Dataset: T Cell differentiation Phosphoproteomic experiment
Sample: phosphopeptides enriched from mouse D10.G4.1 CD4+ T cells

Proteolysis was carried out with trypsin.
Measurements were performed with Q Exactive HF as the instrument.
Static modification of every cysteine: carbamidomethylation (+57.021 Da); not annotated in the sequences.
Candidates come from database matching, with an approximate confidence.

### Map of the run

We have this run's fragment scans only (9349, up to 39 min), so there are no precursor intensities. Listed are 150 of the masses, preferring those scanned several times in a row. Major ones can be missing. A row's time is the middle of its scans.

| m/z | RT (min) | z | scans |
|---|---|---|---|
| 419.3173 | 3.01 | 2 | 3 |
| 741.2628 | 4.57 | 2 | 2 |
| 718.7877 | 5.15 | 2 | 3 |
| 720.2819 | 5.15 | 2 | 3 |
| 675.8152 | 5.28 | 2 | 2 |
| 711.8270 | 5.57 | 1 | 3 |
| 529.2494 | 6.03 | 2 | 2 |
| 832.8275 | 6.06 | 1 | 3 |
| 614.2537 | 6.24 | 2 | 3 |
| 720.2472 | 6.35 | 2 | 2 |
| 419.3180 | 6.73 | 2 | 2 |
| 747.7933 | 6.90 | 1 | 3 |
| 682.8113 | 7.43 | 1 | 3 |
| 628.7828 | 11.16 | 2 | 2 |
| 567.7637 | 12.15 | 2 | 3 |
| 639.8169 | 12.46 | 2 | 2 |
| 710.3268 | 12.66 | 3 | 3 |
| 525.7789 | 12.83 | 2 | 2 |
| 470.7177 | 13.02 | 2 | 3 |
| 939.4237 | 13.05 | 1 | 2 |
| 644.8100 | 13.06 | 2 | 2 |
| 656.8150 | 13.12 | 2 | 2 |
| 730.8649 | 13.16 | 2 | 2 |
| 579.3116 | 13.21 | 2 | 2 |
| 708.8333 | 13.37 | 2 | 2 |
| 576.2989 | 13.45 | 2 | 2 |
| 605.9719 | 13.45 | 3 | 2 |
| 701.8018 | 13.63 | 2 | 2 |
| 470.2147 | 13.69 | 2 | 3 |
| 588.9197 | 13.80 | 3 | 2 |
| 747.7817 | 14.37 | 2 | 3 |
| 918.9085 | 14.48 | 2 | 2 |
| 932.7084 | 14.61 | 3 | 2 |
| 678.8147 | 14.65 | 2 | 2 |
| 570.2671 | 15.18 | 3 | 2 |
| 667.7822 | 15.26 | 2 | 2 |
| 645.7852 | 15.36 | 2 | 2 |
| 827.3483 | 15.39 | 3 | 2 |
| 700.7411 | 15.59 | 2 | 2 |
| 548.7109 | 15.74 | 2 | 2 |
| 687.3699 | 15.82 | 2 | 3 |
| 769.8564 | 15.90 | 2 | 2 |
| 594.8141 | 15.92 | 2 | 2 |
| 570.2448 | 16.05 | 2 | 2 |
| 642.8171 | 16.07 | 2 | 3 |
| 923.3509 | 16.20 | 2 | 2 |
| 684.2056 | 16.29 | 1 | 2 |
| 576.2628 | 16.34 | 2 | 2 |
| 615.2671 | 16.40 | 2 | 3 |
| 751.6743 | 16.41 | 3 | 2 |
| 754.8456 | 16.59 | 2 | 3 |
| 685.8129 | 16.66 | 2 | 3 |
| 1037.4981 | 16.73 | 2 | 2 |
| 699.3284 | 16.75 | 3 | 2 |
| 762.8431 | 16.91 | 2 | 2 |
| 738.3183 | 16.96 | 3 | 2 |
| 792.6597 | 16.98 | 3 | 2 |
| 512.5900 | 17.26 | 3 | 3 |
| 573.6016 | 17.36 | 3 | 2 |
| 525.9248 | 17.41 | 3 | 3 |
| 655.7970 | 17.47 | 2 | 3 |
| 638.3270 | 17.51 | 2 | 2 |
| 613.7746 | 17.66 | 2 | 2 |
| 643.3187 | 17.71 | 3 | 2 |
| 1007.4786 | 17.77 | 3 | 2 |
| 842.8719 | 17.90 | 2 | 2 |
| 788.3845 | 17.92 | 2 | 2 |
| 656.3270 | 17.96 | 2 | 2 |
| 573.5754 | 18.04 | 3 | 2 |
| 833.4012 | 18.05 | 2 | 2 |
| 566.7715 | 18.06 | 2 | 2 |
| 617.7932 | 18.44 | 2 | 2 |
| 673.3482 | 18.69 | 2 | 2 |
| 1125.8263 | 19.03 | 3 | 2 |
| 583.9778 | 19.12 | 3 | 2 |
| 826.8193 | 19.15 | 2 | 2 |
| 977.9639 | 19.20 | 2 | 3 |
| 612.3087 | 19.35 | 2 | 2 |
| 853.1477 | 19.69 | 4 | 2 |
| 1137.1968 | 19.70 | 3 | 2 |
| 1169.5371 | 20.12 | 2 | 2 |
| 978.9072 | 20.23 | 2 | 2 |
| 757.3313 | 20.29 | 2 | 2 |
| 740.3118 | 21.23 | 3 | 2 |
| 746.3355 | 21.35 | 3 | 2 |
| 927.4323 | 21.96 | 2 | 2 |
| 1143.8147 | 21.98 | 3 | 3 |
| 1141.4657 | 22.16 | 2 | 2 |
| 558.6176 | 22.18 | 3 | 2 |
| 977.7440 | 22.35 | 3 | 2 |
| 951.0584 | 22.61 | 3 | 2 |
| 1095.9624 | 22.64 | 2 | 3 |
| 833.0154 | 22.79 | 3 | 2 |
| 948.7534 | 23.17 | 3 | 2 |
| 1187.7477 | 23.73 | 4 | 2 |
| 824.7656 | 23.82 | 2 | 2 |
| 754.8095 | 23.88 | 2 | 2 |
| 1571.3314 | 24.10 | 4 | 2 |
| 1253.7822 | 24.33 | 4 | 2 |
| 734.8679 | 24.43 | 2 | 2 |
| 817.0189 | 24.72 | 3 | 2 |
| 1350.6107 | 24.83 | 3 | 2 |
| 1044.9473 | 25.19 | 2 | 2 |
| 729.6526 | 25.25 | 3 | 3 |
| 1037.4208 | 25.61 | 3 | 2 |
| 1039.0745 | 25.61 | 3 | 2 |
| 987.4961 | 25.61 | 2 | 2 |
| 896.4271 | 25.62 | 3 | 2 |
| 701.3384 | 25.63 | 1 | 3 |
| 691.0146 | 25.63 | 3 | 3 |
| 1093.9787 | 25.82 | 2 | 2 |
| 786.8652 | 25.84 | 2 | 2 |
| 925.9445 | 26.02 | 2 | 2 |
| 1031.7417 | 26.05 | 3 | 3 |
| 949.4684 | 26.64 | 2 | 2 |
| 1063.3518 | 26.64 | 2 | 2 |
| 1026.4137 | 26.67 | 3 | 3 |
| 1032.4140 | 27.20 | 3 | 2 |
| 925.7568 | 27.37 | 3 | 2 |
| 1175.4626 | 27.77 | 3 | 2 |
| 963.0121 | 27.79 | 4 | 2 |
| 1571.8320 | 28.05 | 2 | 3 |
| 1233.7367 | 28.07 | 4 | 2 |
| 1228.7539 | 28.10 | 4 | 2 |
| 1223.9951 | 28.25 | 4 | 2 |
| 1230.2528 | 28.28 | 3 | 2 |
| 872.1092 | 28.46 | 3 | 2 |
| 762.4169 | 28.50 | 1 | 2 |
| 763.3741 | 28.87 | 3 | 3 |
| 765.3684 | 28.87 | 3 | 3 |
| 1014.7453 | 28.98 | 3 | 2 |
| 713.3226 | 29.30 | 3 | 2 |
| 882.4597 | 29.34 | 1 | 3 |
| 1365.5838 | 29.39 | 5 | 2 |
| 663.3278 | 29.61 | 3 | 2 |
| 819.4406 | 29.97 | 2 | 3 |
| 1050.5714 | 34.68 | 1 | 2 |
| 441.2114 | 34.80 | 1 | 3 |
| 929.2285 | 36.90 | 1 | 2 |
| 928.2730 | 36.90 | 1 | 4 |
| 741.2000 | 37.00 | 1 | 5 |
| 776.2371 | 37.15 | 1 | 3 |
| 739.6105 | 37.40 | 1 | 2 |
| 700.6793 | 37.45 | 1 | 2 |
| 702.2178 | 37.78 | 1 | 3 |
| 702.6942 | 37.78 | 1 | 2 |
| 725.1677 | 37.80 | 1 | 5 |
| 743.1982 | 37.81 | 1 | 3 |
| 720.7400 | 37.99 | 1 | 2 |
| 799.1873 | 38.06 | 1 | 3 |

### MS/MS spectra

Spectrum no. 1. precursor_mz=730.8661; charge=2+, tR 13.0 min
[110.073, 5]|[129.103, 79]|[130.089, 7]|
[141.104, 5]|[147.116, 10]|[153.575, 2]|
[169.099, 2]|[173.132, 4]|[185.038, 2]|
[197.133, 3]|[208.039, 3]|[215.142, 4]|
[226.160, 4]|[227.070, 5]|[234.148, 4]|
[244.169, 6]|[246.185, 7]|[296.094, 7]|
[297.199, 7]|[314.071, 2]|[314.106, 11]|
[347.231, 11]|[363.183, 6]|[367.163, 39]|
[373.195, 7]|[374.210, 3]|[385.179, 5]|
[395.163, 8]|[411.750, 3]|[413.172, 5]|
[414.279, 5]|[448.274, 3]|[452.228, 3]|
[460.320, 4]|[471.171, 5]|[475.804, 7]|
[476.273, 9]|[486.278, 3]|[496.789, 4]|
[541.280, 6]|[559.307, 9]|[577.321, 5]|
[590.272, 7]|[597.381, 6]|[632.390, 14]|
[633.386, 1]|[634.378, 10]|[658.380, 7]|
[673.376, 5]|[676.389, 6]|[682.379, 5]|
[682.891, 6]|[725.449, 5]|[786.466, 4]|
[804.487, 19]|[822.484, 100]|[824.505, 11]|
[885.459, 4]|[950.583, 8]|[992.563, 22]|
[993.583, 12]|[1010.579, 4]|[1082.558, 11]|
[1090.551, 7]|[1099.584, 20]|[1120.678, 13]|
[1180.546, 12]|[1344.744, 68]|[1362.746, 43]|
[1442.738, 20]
Candidate: EDS(ph)VKPGAHLTVK - 99%
From: Heterogeneous nuclear ribonucleoprotein A3 (Hnrnpa3, Q8BG05)
What each peak is: 147.12 (y1), 246.19 (y2), 347.23 (y3), 460.32 (y4), 597.38 (y5), 725.45 (y7), 822.48 (y8), 411.75 (y8 2+), 950.58 (y9), 475.80 (y9 2+), 129.10 (y1-H2O), 130.09 (y1-NH3), 804.49 (y8-H2O), 227.07 (b2-H2O), 314.11 (b3-H3PO4), 413.17 (b4-H3PO4), 452.23 (b9-H3PO4 2+), 363.18 (int PGAH), 577.32 (int PGAHLT), 110.07 (immonium H)

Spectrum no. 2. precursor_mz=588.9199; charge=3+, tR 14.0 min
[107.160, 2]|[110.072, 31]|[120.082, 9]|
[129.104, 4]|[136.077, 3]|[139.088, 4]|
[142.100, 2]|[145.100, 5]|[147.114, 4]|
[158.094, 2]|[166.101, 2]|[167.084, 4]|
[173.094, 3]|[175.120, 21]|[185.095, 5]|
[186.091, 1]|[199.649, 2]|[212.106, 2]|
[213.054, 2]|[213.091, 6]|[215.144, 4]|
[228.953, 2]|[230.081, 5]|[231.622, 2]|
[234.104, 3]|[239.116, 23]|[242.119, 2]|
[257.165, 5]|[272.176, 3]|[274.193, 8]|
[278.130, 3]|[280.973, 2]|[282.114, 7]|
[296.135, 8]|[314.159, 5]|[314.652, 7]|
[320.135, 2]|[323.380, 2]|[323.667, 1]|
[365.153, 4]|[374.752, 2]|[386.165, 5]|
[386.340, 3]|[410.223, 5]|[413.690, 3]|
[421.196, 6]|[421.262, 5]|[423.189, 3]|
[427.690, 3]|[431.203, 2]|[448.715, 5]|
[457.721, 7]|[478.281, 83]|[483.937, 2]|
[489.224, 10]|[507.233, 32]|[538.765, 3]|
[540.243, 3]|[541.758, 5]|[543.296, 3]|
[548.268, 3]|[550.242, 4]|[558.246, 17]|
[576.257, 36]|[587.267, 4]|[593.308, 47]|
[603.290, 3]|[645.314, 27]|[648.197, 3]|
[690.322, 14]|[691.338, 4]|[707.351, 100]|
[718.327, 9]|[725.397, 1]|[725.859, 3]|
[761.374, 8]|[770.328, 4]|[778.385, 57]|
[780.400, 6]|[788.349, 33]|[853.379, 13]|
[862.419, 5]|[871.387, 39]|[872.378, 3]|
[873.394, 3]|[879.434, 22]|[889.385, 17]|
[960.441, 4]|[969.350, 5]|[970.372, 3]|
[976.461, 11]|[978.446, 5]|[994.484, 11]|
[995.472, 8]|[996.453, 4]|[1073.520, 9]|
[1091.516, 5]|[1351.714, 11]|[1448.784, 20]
Candidate: HTGPNS(ph)PDTANDGFVR - 99%
From: Heterogeneous nuclear ribonucleoprotein H (Hnrnph1, O35737) (or a close relative)
What each peak is: 175.12 (y1), 274.19 (y2), 421.26 (y3), 478.28 (y4), 593.31 (y5), 707.35 (y6), 778.39 (y7), 879.43 (y8), 1091.52 (y10), 239.12 (b2), 296.14 (b3), 507.23 (b5), 158.09 (y1-NH3), 257.17 (y2-NH3), 690.32 (y6-NH3), 761.37 (y7-NH3), 862.42 (y8-NH3), 976.46 (y9-H2O), 1073.52 (y10-H2O), 278.13 (b3-H2O), 489.22 (b5-H2O), 576.26 (b6-H3PO4), 788.35 (b8-H3PO4), 889.39 (b9-H3PO4), 969.35 (b9-H2O), 145.10 (int TA-CO), 173.09 (int TA), 212.11 (int PN), 110.07 (immonium H), 120.08 (immonium F)

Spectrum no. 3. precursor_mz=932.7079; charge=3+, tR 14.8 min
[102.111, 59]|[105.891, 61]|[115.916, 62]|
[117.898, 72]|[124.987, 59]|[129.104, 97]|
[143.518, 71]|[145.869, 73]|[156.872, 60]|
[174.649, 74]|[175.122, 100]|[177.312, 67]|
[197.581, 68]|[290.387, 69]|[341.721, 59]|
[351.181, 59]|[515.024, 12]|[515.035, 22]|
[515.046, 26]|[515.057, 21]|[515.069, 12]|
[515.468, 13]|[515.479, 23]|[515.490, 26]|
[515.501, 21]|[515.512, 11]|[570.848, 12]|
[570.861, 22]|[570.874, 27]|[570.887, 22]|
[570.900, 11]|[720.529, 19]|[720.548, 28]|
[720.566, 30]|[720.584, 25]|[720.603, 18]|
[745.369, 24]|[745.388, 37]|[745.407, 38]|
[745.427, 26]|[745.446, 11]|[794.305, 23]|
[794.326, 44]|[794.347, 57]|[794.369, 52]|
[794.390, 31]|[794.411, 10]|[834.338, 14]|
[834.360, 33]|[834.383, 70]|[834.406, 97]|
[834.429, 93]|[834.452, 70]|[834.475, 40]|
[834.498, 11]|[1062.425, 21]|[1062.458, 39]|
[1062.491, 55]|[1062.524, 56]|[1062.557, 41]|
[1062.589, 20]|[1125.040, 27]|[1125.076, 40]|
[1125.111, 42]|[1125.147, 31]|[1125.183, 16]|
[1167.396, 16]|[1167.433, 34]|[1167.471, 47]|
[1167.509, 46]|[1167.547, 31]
Candidate: KLSSNCSGVEGDVT(ph)DEDEGAEM(ox)SQR - 50%; or anything else - 50%
From: Inactive phospholipase C-like protein 2 (Plcl2, Q8K394), if the peptide is right
What each peak is: 175.12 (y1), 794.35 (y7), 1167.47 (y10), 834.38 (b8), 1062.49 (b10)

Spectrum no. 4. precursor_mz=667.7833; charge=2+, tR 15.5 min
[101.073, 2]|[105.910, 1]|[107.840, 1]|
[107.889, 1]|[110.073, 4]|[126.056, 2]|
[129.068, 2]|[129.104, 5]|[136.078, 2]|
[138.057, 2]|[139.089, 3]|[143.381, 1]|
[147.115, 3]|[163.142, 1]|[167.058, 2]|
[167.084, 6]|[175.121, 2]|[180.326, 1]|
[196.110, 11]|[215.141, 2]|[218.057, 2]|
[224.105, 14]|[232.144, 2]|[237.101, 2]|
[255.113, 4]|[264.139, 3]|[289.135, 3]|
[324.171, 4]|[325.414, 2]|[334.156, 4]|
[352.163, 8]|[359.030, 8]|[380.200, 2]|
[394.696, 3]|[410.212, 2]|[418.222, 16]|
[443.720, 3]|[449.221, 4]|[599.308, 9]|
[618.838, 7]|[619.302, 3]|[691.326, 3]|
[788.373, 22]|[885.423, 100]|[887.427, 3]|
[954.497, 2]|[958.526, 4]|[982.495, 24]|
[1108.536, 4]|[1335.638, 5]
Candidate: GAGS(ph)PPPASDWGR - 99%
From: F-box only protein 4 (Fbxo4, Q8CHQ0)
What each peak is: 175.12 (y1), 232.14 (y2), 418.22 (y3), 691.33 (y6), 788.37 (y7), 394.70 (y7 2+), 885.42 (y8), 982.50 (y9), 129.07 (b2), 1108.54 (y11-H3PO4), 255.11 (b4-H3PO4), 352.16 (b5-H3PO4), 449.22 (b6-H3PO4), 101.07 (a2)

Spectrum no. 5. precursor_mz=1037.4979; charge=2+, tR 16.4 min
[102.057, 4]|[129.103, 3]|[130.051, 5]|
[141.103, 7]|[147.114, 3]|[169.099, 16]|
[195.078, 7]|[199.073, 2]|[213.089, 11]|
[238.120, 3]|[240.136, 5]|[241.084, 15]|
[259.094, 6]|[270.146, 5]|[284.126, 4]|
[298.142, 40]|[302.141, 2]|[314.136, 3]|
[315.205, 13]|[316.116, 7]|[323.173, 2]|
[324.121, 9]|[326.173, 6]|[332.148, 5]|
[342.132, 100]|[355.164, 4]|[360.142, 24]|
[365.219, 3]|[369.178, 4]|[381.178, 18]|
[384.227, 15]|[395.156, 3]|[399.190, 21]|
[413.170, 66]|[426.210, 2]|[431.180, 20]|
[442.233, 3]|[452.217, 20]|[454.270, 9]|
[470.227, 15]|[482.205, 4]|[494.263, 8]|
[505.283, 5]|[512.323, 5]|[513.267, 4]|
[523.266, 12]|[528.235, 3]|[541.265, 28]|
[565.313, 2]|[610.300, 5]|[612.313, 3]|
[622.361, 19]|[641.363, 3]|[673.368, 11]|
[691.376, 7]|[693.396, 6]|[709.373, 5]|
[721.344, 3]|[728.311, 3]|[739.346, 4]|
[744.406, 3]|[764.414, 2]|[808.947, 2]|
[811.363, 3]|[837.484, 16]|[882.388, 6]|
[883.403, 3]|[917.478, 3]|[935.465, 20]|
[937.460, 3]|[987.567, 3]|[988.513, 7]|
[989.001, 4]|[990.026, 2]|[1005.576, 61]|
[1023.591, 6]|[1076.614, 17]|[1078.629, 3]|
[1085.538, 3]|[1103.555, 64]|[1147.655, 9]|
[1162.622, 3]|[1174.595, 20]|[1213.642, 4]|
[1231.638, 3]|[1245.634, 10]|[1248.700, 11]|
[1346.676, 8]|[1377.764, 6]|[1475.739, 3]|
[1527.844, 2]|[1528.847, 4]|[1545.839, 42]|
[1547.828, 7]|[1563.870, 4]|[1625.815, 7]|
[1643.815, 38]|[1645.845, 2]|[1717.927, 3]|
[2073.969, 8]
Candidate: (ac)-SETAPAETAAPAPVEKS(ph)PAK - 99%
From: Histone H1.5 (H1-5, P43276)
What each peak is: 147.11 (y1), 315.21 (y3), 482.21 (y4), 610.30 (y5), 739.35 (y6), 935.47 (y8), 1103.56 (y10), 1174.60 (y11), 1245.63 (y12), 1346.68 (y13), 1643.82 (y16), 130.05 (b1), 259.09 (b2), 360.14 (b3), 431.18 (b4), 528.24 (b5), 728.31 (b7), 129.10 (y1-H2O), 384.23 (y4-H3PO4), 512.32 (y5-H3PO4), 641.36 (y6-H3PO4), 837.48 (y8-H3PO4), 1005.58 (y10-H3PO4), 1085.54 (y10-H2O), 1076.61 (y11-H3PO4), 1147.66 (y12-H3PO4), 1248.70 (y13-H3PO4), 1545.84 (y16-H3PO4), 1625.82 (y16-H2O), 808.95 (y17-H3PO4 2+), 1717.93 (y18-H3PO4), 241.08 (b2-H2O), 342.13 (b3-H2O), 413.17 (b4-H2O), 882.39 (b9-H2O), 102.06 (a1), 332.15 (a3), 988.51 (parent-H3PO4 2+), 141.10 (int AP-CO), 169.10 (int AP), 240.14 (int APA), 270.15 (int TAP), 298.14 (int PAE), 326.17 (int PVE), 365.22 (int PAPV), 369.18 (int APAE), 399.19 (int ETAP), 454.27 (int PVEK), 470.23 (int PAETA), 494.26 (int PAPVE), 541.27 (int PAETAA), 622.36 (int PAPVEK)

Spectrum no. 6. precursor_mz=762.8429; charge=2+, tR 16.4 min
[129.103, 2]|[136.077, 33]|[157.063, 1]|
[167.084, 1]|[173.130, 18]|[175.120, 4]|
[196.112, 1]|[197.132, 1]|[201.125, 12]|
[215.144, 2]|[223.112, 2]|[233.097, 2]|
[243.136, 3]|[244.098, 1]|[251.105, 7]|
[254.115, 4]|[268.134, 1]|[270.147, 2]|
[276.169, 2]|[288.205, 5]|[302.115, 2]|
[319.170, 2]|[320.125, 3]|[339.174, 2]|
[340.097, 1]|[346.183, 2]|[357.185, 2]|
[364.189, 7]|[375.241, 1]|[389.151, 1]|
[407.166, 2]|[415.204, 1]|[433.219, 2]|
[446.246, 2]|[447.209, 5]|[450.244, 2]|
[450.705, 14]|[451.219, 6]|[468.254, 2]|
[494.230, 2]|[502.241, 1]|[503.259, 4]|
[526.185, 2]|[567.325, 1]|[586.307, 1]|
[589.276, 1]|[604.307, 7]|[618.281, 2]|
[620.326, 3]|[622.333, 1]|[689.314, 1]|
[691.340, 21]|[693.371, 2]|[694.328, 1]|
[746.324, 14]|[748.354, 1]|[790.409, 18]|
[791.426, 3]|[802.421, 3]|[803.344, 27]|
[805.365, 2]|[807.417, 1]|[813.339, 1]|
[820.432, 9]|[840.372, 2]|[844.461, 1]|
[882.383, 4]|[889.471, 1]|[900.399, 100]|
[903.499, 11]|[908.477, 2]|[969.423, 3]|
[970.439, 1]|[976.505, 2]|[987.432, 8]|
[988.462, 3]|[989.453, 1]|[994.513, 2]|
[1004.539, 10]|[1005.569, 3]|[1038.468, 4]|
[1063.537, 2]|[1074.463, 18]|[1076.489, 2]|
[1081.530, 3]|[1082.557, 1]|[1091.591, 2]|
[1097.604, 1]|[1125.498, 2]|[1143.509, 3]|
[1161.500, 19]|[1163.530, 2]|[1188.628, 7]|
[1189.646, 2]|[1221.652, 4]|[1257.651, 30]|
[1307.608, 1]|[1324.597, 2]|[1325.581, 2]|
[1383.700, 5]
Candidate: SLYSSSPGGAY(ph)VTR - 99%
From: Vimentin (Vim, P20152)
What each peak is: 175.12 (y1), 276.17 (y2), 375.24 (y3), 689.31 (y5), 746.32 (y6), 803.34 (y7), 900.40 (y8), 450.71 (y8 2+), 987.43 (y9), 494.23 (y9 2+), 1074.46 (y10), 1161.50 (y11), 201.13 (b2), 364.19 (b3), 451.22 (b4), 882.38 (y8-H2O), 969.42 (y9-H2O), 1143.51 (y11-H2O), 346.18 (b3-H2O), 433.22 (b4-H2O), 173.13 (a2), 251.11 (int YS), 136.08 (immonium Y)

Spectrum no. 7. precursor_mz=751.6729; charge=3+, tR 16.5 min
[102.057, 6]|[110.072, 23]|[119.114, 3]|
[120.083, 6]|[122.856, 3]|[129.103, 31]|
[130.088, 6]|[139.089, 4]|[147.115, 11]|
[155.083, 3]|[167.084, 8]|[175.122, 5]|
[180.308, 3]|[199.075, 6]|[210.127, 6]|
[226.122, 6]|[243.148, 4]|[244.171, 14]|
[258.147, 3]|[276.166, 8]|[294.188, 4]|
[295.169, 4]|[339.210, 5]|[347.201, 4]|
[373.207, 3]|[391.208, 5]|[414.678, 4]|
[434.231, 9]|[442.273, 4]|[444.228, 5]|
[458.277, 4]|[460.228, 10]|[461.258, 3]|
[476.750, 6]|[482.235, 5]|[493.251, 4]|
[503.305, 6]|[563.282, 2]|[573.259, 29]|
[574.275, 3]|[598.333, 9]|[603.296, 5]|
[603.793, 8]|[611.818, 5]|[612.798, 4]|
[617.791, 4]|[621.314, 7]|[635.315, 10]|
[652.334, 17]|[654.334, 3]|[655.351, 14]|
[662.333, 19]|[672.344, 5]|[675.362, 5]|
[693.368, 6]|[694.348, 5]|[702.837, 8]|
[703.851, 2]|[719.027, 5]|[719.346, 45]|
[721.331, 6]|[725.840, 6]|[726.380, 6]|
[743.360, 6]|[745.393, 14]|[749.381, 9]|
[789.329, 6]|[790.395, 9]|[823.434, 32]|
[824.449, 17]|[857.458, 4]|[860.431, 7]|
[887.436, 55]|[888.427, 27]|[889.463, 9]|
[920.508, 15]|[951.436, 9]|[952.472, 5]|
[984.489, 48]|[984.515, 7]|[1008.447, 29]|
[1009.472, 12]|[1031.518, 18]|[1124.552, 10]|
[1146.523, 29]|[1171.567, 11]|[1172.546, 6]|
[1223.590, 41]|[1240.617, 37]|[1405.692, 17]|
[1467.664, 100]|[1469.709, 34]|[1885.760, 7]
Candidate: KNLFDNQGNAS(ph)PPAGPSSM(ox)PK - 90%
From: FYN-binding protein 1 (Fyb1, O35601)
What each peak is: 147.12 (y1), 244.17 (y2), 391.21 (y3), 662.33 (y6), 719.35 (y7), 790.40 (y8), 887.44 (y9), 444.23 (y9 2+), 984.49 (y10), 243.15 (b2), 503.31 (b4), 860.43 (b7), 1031.52 (b9), 129.10 (y1-H2O), 130.09 (y1-NH3), 460.23 (y4-H2O), 655.35 (y7-CH4SO), 823.43 (y9-CH4SO), 1124.55 (y12-H3PO4), 226.12 (b2-NH3), 339.21 (b3-NH3), 1171.57 (b11-H3PO4), 719.03 (parent-H3PO4 3+), 120.08 (immonium F)

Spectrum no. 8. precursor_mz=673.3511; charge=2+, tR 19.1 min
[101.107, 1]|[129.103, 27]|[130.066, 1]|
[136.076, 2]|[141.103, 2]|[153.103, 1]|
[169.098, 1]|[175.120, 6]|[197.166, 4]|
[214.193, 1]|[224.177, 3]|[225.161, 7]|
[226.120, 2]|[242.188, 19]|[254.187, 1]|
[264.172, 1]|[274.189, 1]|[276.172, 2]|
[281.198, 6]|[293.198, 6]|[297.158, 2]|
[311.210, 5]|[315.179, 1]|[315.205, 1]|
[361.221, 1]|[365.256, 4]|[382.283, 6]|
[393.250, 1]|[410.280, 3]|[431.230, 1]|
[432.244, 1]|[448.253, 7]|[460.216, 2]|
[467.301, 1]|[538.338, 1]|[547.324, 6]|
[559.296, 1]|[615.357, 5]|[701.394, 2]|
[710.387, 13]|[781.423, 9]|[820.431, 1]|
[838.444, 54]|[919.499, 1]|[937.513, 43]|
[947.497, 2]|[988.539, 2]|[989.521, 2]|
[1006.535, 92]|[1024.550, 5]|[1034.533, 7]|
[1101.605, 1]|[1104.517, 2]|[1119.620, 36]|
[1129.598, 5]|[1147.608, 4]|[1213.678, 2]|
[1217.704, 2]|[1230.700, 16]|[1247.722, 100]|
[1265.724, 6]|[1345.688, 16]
Candidate: KLS(ph)VGAYVSSVR - 99%
From: SEC23-interacting protein (Sec23ip, Q6NZC7)
What each peak is: 175.12 (y1), 274.19 (y2), 361.22 (y3), 448.25 (y4), 547.32 (y5), 710.39 (y6), 781.42 (y7), 838.44 (y8), 937.51 (y9), 1104.52 (y10), 242.19 (b2), 431.23 (y4-NH3), 820.43 (y8-H2O), 919.50 (y9-H2O), 1006.54 (y10-H3PO4), 1119.62 (y11-H3PO4), 224.18 (b2-H2O), 225.16 (b2-NH3), 311.21 (b3-H3PO4), 410.28 (b4-H3PO4), 467.30 (b5-H3PO4), 538.34 (b6-H3PO4), 101.11 (a1), 214.19 (a2), 1345.69 (parent), 136.08 (immonium Y)

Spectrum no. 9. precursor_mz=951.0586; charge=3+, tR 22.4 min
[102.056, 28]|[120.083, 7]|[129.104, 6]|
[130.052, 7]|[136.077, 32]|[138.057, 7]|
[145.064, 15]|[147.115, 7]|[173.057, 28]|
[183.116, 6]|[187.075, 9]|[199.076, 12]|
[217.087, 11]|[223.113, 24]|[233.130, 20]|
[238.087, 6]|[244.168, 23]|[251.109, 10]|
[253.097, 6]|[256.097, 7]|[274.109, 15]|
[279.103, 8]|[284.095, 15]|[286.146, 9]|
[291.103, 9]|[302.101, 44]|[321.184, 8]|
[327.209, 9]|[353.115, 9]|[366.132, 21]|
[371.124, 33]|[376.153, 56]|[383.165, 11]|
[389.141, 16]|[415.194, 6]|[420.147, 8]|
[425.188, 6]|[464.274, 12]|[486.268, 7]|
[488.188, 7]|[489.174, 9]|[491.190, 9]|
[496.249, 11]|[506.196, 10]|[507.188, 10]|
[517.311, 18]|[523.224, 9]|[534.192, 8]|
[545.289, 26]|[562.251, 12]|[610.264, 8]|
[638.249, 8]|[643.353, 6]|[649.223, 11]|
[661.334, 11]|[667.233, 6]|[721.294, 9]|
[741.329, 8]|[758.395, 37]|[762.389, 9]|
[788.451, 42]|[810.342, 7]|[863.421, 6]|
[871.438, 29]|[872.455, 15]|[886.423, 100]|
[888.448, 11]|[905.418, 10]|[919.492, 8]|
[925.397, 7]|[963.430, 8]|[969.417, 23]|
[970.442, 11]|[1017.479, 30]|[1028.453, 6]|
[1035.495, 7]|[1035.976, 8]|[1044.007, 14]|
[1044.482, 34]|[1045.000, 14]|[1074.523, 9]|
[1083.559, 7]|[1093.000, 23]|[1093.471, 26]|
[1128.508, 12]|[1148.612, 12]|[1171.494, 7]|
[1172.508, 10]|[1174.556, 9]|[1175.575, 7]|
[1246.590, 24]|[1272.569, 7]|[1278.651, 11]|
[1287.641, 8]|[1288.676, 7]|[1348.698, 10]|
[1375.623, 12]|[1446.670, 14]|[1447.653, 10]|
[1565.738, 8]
Candidate: DGESYDPYDFSEAETQMPQVHT(ph)PK - 90%
From: DNA replication licensing factor MCM3 (Mcm3, P25206)
What each peak is: 147.12 (y1), 244.17 (y2), 425.19 (y3), 562.25 (y4), 886.42 (y7), 1017.48 (y8), 1246.59 (y10), 1375.62 (y11), 1446.67 (y12), 905.42 (y15 2+), 1093.00 (y18 2+), 173.06 (b2), 302.10 (b3), 389.14 (b4), 667.23 (b6), 129.10 (y1-H2O), 327.21 (y3-H3PO4), 464.27 (y4-H3PO4), 788.45 (y7-H3PO4), 919.49 (y8-H3PO4), 1128.51 (y9-NH3), 1148.61 (y10-H3PO4), 1348.70 (y12-H3PO4), 1044.01 (y18-H3PO4 2+), 284.10 (b3-H2O), 371.12 (b4-H2O), 534.19 (b5-H2O), 649.22 (b6-H2O), 145.06 (a2), 274.11 (a3), 366.13 (int SYD), 376.15 (int YDP), 523.22 (int PYDF), 102.06 (immonium E), 120.08 (immonium F), 136.08 (immonium Y)

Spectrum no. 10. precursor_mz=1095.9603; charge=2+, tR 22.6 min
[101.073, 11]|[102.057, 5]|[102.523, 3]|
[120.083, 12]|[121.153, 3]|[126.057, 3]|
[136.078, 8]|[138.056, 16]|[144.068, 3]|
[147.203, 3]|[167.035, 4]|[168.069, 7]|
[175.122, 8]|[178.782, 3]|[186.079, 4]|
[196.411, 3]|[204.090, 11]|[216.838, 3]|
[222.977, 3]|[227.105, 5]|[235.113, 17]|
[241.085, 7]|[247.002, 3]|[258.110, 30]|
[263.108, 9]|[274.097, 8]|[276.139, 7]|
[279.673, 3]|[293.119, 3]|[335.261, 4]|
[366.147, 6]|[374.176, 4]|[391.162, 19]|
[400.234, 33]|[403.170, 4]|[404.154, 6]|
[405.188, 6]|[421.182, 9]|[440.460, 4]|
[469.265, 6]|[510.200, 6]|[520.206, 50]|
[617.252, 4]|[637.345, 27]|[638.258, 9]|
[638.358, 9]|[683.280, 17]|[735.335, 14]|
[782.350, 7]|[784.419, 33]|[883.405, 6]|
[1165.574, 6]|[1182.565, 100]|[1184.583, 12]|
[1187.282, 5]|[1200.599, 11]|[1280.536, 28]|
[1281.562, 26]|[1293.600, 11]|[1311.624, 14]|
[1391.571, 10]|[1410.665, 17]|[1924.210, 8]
Candidate: DFQEYVEPGEDFPAS(ph)PQR - 99%
From: Cytoplasmic dynein 1 light intermediate chain 1 (Dync1li1, Q8R1Q8)
What each peak is: 400.23 (y3), 638.26 (y5), 1280.54 (y11), 391.16 (b3), 520.21 (b4), 683.28 (b5), 782.35 (b6), 637.35 (y6-H3PO4), 784.42 (y7-H3PO4), 1182.57 (y11-H3PO4), 1391.57 (y12-H2O), 1410.67 (y13-H3PO4), 227.11 (int EP), 258.11 (int QE), 101.07 (immonium Q), 102.06 (immonium E), 120.08 (immonium F), 136.08 (immonium Y)

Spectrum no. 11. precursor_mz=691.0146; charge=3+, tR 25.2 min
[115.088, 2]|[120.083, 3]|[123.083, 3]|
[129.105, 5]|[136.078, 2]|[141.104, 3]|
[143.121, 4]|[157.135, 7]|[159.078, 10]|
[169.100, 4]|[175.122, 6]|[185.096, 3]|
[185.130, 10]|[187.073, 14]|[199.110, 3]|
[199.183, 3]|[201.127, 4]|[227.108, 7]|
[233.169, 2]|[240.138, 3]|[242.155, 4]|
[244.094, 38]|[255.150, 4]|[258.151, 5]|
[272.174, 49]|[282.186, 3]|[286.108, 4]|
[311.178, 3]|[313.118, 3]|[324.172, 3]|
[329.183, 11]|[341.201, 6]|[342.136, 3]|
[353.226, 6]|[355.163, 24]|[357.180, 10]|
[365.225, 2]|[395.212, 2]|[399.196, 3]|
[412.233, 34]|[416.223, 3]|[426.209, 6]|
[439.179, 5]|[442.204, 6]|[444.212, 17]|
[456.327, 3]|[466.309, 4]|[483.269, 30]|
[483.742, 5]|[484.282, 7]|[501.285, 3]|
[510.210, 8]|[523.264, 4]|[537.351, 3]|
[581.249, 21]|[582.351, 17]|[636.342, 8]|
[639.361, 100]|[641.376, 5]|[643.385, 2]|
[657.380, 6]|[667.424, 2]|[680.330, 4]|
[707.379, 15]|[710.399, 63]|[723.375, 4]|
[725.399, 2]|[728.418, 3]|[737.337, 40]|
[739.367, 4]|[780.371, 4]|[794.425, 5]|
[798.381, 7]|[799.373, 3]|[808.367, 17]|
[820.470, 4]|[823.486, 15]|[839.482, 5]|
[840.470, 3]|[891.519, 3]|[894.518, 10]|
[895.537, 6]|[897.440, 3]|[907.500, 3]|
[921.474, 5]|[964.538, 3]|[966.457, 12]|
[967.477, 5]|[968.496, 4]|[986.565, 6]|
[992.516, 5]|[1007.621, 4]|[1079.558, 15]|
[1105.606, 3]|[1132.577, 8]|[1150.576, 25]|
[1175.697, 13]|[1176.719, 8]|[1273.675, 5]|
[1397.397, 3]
Candidate: DAGLSPEQPALALAGVAAS(ph)PR - 99%
From: Nuclear factor of activated T-cells, cytoplasmic 2 (Nfatc2, Q60591)
What each peak is: 175.12 (y1), 272.17 (y2), 510.21 (y4), 581.25 (y5), 737.34 (y7), 1273.68 (y13), 187.07 (b2), 244.09 (b3), 357.18 (b4), 444.21 (b5), 966.46 (b10), 1150.58 (b12), 255.15 (y2-NH3), 412.23 (y4-H3PO4), 483.27 (y5-H3PO4), 639.36 (y7-H3PO4), 710.40 (y8-H3PO4), 823.49 (y9-H3PO4), 894.52 (y10-H3PO4), 1175.70 (y13-H3PO4), 1132.58 (b12-H2O), 159.08 (a2), 329.18 (a4), 141.10 (int PA-CO), 157.14 (int AL-CO), 169.10 (int PA), 185.13 (int AL), 355.16 (int PEQ), 466.31 (int PALAL), 636.34 (int PEQPAL)

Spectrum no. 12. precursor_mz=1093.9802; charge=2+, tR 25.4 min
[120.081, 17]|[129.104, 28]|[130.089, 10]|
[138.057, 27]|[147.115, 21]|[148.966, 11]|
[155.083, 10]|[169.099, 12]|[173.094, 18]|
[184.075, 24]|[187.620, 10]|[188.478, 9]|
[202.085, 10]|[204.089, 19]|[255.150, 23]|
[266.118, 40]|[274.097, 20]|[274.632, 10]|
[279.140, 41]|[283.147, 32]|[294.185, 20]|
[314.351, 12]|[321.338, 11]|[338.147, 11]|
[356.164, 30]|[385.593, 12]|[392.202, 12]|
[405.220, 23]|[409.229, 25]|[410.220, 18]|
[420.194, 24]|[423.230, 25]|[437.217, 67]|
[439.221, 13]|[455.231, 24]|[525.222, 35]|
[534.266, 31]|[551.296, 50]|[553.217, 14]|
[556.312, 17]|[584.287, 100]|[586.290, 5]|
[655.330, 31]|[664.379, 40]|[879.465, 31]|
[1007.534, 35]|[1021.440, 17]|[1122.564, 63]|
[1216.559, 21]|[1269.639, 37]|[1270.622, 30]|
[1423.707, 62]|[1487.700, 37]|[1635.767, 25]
Candidate: ATS(ph)NVFAM(ox)FDQSQIQEFK - 95%; or AT(ph)SNVFAM(ox)FDQSQIQEFK - 5%
From: Myosin regulatory light chain 12B (Myl12b, Q3THE2) (or a close relative)
What each peak is under the best match: 147.12 (y1), 294.19 (y2), 423.23 (y3), 551.30 (y4), 664.38 (y5), 879.47 (y7), 1007.53 (y8), 1122.56 (y9), 1269.64 (y10), 1487.70 (y12), 173.09 (b2), 553.22 (b5), 129.10 (y1-H2O), 130.09 (y1-NH3), 405.22 (y3-H2O), 534.27 (y4-NH3), 1423.71 (y12-CH4SO), 155.08 (b2-H2O), 356.16 (b4-H3PO4), 455.23 (b5-H3PO4), 120.08 (immonium F)

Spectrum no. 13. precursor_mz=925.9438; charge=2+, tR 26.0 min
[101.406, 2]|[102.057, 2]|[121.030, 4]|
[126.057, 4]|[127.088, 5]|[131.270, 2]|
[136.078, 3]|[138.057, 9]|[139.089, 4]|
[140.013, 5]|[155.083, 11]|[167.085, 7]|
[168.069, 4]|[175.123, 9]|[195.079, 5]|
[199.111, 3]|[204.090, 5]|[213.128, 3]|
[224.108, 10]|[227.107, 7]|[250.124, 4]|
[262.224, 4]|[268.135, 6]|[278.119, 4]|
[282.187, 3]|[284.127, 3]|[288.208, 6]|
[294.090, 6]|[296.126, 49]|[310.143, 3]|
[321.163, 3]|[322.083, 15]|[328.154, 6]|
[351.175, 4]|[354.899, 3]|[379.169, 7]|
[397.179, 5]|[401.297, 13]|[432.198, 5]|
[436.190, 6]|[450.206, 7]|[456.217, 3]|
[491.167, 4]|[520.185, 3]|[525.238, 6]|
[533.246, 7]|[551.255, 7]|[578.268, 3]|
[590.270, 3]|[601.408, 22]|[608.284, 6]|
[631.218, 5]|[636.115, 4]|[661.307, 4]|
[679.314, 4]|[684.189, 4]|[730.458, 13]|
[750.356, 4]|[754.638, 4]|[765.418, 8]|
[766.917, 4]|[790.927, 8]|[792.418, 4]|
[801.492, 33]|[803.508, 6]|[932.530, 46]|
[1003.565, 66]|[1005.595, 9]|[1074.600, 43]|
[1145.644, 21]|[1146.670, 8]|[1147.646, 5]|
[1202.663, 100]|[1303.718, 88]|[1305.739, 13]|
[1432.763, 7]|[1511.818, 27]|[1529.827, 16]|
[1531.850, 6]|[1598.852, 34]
Candidate: GPS(ph)PETGAAAMAESIIIR - 99%
From: Nuclear protein localization protein 4 homolog (Nploc4, A0A991EQV5)
What each peak is: 175.12 (y1), 288.21 (y2), 401.30 (y3), 601.41 (y5), 730.46 (y6), 801.49 (y7), 932.53 (y8), 1003.57 (y9), 1074.60 (y10), 1145.64 (y11), 1202.66 (y12), 1303.72 (y13), 1432.76 (y14), 1529.83 (y15), 765.42 (y15 2+), 155.08 (b2), 322.08 (b3), 1511.82 (y15-H2O), 1598.85 (y16-H3PO4), 224.11 (b3-H3PO4), 321.16 (b4-H3PO4), 450.21 (b5-H3PO4), 551.26 (b6-H3PO4), 631.22 (b6-H2O), 608.28 (b7-H3PO4), 679.31 (b8-H3PO4), 750.36 (b9-H3PO4), 127.09 (a2), 294.09 (a3), 310.14 (int PET-H2O), 328.15 (int PET), 102.06 (immonium E)

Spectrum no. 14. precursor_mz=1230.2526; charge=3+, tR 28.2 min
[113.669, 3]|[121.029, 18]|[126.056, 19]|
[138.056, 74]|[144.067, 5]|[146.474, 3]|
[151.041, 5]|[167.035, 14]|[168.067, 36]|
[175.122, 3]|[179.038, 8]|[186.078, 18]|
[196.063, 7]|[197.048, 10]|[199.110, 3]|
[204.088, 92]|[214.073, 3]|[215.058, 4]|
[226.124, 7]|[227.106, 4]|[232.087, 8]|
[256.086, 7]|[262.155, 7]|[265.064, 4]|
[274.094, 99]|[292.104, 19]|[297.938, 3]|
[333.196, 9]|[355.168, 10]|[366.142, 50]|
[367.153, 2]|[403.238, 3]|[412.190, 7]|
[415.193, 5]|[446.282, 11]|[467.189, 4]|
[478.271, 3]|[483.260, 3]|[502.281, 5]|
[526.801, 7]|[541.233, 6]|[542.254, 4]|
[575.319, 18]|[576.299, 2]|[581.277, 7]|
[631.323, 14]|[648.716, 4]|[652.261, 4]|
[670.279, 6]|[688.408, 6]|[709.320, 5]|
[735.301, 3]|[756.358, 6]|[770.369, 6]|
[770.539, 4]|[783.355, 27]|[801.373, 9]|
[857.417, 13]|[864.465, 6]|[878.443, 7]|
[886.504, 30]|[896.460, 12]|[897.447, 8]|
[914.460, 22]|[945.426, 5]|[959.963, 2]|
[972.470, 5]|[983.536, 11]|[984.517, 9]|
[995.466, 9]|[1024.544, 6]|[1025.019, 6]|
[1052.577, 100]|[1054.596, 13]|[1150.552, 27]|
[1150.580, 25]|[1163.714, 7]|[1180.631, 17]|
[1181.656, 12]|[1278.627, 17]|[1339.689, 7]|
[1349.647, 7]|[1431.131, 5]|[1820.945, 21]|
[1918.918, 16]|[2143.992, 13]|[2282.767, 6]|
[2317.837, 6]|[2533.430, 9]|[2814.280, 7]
Candidate: EGSLGDELLPLGYAEPEPQEGASAGAPS(ph)PTLELASR - 90%
From: BTB/POZ domain-containing protein KCTD12 (Kctd12, Q6WVG3)
What each peak is: 175.12 (y1), 262.16 (y2), 333.20 (y3), 446.28 (y4), 575.32 (y5), 688.41 (y6), 886.50 (y8), 1278.63 (y12), 1918.92 (y19), 959.96 (y19 2+), 801.37 (b8), 914.46 (b9), 478.27 (y9-H3PO4 2+), 526.80 (y10-H3PO4 2+), 1820.95 (y19-H3PO4), 541.23 (b6-H2O), 670.28 (b7-H2O), 783.36 (b8-H2O), 226.12 (int GAP), 355.17 (int EPQ), 412.19 (int PQEG)

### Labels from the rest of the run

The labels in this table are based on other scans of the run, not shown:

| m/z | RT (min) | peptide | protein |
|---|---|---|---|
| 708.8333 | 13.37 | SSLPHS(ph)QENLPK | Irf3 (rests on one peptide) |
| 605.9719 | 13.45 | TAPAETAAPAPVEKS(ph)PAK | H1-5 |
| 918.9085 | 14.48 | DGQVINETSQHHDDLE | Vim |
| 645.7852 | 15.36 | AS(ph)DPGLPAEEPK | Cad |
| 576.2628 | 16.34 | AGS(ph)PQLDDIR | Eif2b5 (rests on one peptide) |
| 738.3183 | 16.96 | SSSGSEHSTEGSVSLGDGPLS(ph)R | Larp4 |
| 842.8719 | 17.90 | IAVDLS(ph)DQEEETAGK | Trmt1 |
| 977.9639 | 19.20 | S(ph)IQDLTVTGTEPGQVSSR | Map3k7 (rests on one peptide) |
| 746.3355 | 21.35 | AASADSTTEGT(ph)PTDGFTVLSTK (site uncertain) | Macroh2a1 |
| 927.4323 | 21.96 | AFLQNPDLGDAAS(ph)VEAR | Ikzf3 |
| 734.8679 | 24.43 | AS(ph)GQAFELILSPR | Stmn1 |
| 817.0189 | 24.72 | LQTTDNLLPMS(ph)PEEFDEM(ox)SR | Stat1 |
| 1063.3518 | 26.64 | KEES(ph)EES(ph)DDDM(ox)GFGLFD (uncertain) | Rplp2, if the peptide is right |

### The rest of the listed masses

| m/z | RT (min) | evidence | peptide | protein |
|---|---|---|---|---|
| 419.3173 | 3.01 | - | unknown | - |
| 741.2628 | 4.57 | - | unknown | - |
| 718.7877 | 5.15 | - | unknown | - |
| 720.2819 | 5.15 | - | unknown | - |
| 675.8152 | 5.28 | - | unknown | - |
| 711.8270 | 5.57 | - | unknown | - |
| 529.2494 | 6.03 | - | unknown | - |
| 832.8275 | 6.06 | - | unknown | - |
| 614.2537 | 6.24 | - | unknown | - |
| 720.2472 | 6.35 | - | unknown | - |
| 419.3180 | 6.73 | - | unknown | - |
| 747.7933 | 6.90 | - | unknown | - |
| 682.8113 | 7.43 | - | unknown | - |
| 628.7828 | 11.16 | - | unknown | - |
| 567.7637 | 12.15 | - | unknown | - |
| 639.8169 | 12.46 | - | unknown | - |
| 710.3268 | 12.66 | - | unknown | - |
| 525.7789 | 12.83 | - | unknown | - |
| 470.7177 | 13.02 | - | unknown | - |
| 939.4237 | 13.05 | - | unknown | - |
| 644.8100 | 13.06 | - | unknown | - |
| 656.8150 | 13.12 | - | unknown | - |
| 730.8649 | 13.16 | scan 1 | EDS(ph)VKPGAHLTVK | Hnrnpa3 |
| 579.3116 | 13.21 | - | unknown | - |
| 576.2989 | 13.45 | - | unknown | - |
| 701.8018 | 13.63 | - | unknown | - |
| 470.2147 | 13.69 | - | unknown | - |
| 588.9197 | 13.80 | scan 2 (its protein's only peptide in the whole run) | HTGPNS(ph)PDTANDGFVR | Hnrnph1 (or a close relative) (rests on one peptide) |
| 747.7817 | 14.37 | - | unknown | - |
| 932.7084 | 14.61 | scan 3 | KLSSNCSGVEGDVT(ph)DEDEGAEM(ox)SQR (uncertain) | Plcl2, if the peptide is right |
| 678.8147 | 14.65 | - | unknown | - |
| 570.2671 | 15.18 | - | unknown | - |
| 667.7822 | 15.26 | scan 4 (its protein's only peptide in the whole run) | GAGS(ph)PPPASDWGR | Fbxo4 (rests on one peptide) |
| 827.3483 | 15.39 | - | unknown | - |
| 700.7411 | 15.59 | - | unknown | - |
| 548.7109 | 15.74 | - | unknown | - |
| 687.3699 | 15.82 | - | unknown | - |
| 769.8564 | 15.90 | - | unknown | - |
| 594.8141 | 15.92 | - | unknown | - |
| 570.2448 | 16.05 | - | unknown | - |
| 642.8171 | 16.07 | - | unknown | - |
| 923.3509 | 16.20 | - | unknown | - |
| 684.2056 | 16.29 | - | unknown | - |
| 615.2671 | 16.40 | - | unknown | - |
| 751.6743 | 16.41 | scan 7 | KNLFDNQGNAS(ph)PPAGPSSM(ox)PK | Fyb1 |
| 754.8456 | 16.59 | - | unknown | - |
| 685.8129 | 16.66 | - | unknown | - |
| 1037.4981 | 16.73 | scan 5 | (ac)-SETAPAETAAPAPVEKS(ph)PAK | H1-5 |
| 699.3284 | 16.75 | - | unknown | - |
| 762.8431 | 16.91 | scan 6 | SLYSSSPGGAY(ph)VTR | Vim |
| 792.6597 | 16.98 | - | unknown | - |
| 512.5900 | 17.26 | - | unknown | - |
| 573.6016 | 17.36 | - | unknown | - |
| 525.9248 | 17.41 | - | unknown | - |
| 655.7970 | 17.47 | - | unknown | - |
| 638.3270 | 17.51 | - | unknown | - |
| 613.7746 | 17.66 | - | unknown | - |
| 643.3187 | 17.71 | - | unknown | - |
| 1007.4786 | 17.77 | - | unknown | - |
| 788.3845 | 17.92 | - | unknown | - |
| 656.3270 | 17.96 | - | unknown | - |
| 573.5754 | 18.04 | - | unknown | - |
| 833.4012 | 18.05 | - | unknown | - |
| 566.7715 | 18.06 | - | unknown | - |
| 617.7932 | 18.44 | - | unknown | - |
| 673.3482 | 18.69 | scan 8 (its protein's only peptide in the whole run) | KLS(ph)VGAYVSSVR | Sec23ip (rests on one peptide) |
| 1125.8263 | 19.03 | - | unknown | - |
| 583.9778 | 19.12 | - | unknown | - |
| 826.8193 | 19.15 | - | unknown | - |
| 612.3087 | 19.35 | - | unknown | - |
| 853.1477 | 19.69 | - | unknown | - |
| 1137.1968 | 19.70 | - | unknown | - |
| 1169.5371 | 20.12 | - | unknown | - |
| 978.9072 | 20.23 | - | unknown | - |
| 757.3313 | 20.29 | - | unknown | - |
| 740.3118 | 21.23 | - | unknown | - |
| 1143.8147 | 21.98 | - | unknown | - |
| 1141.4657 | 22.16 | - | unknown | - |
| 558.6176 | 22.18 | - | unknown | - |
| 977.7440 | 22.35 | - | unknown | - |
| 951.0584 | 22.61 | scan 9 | DGESYDPYDFSEAETQMPQVHT(ph)PK | Mcm3 |
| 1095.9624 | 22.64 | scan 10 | DFQEYVEPGEDFPAS(ph)PQR | Dync1li1 |
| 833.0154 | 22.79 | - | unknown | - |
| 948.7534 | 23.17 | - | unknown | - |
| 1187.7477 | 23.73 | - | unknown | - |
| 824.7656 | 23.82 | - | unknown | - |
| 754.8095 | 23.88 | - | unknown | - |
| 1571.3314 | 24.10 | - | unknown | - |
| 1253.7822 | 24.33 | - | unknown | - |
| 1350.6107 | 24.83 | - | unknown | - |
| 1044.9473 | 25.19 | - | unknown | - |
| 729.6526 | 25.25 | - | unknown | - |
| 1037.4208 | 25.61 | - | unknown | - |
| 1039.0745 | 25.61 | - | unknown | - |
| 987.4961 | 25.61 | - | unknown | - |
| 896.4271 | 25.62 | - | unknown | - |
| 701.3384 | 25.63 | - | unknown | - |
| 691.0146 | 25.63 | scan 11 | DAGLSPEQPALALAGVAAS(ph)PR | Nfatc2 |
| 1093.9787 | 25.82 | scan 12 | ATS(ph)NVFAM(ox)FDQSQIQEFK (site uncertain) | Myl12b (or a close relative) |
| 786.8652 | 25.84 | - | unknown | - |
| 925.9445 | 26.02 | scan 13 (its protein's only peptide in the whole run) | GPS(ph)PETGAAAMAESIIIR | Nploc4 (rests on one peptide) |
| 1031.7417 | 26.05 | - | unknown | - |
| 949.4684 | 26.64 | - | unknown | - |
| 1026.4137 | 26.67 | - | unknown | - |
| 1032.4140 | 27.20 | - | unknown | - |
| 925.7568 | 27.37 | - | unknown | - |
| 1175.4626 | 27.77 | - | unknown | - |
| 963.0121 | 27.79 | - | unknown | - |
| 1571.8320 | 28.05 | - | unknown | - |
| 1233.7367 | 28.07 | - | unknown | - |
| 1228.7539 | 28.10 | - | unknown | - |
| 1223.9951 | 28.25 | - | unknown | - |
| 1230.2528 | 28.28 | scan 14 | EGSLGDELLPLGYAEPEPQEGASAGAPS(ph)PTLELASR | Kctd12 |
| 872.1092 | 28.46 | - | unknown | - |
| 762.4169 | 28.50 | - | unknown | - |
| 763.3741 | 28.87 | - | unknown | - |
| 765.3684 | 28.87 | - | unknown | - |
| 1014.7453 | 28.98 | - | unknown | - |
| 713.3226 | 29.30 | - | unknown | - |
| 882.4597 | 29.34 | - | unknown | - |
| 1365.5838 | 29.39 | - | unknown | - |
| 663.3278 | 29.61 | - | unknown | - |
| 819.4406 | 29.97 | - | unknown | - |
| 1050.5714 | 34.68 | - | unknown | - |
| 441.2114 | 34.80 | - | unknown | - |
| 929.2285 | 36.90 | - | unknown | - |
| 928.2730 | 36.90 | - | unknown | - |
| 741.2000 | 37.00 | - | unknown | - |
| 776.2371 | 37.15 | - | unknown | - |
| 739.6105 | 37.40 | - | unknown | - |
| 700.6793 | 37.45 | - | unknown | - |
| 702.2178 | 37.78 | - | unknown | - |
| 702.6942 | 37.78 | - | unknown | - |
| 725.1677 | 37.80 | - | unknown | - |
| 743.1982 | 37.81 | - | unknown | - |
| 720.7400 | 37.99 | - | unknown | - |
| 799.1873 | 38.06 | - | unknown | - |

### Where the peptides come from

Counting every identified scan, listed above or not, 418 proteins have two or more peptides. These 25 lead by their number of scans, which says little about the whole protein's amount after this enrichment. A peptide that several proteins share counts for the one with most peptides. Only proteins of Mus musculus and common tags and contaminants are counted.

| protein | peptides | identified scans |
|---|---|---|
| Serine/arginine repetitive matrix protein 2 (Srrm2, Q8BTI8) | 27 | 45 |
| Vimentin (Vim, P20152) | 17 | 39 |
| Serine/arginine repetitive matrix protein 1 (Srrm1, Q52KI8) | 15 | 25 |
| Actin, cytoplasmic 1 (Actb, P60710) | 12 | 22 |
| Microtubule-associated protein 4 (Map4, P27546) | 15 | 20 |
| Transcription intermediary factor 1-beta (Trim28, Q62318) | 8 | 17 |
| Heat shock protein HSP 90-beta (Hsp90ab1, P11499) | 9 | 15 |
| Nucleolar protein 56 (Nop56, Q9D6Z1) | 8 | 15 |
| AHNAK nucleoprotein (Ahnak, E9Q616) | 10 | 13 |
| Galectin-1 (Lgals1, P16045) | 6 | 13 |
| Insulin receptor substrate 2 (Irs2, P81122) | 9 | 12 |
| Nucleophosmin (Npm1, Q61937) | 9 | 12 |
| Bcl-2-associated transcription factor 1 (Bclaf1, Q8K019) | 9 | 12 |
| Nuclear factor of activated T-cells, cytoplasmic 2 (Nfatc2, Q60591) | 7 | 12 |
| Protein PML (Pml, Q60953) | 6 | 11 |
| Hepatoma-derived growth factor (Hdgf, P51859) | 6 | 11 |
| Eukaryotic translation initiation factor 3 subunit B (Eif3b, Q8JZQ9) | 4 | 11 |
| Thyroid hormone receptor-associated protein 3 (Thrap3, Q569Z6) | 8 | 10 |
| DNA topoisomerase 2-beta (Top2b, Q64511) | 8 | 10 |
| Phosphatidylinositol 3,4,5-trisphosphate 5-phosphatase 1 (Inpp5d, Q9ES52) | 7 | 10 |
| La-related protein 1 (Larp1, Q6ZQ58) | 7 | 10 |
| Nucleolin (Ncl, P09405) | 7 | 10 |
| Apoptotic chromatin condensation inducer in the nucleus (Acin1, Q9JIX8) | 7 | 10 |
| A-kinase anchor protein 13 (Akap13, E9Q394) | 6 | 10 |
| Coiled-coil domain-containing protein 88B (Ccdc88b, Q4QRL3) | 6 | 10 |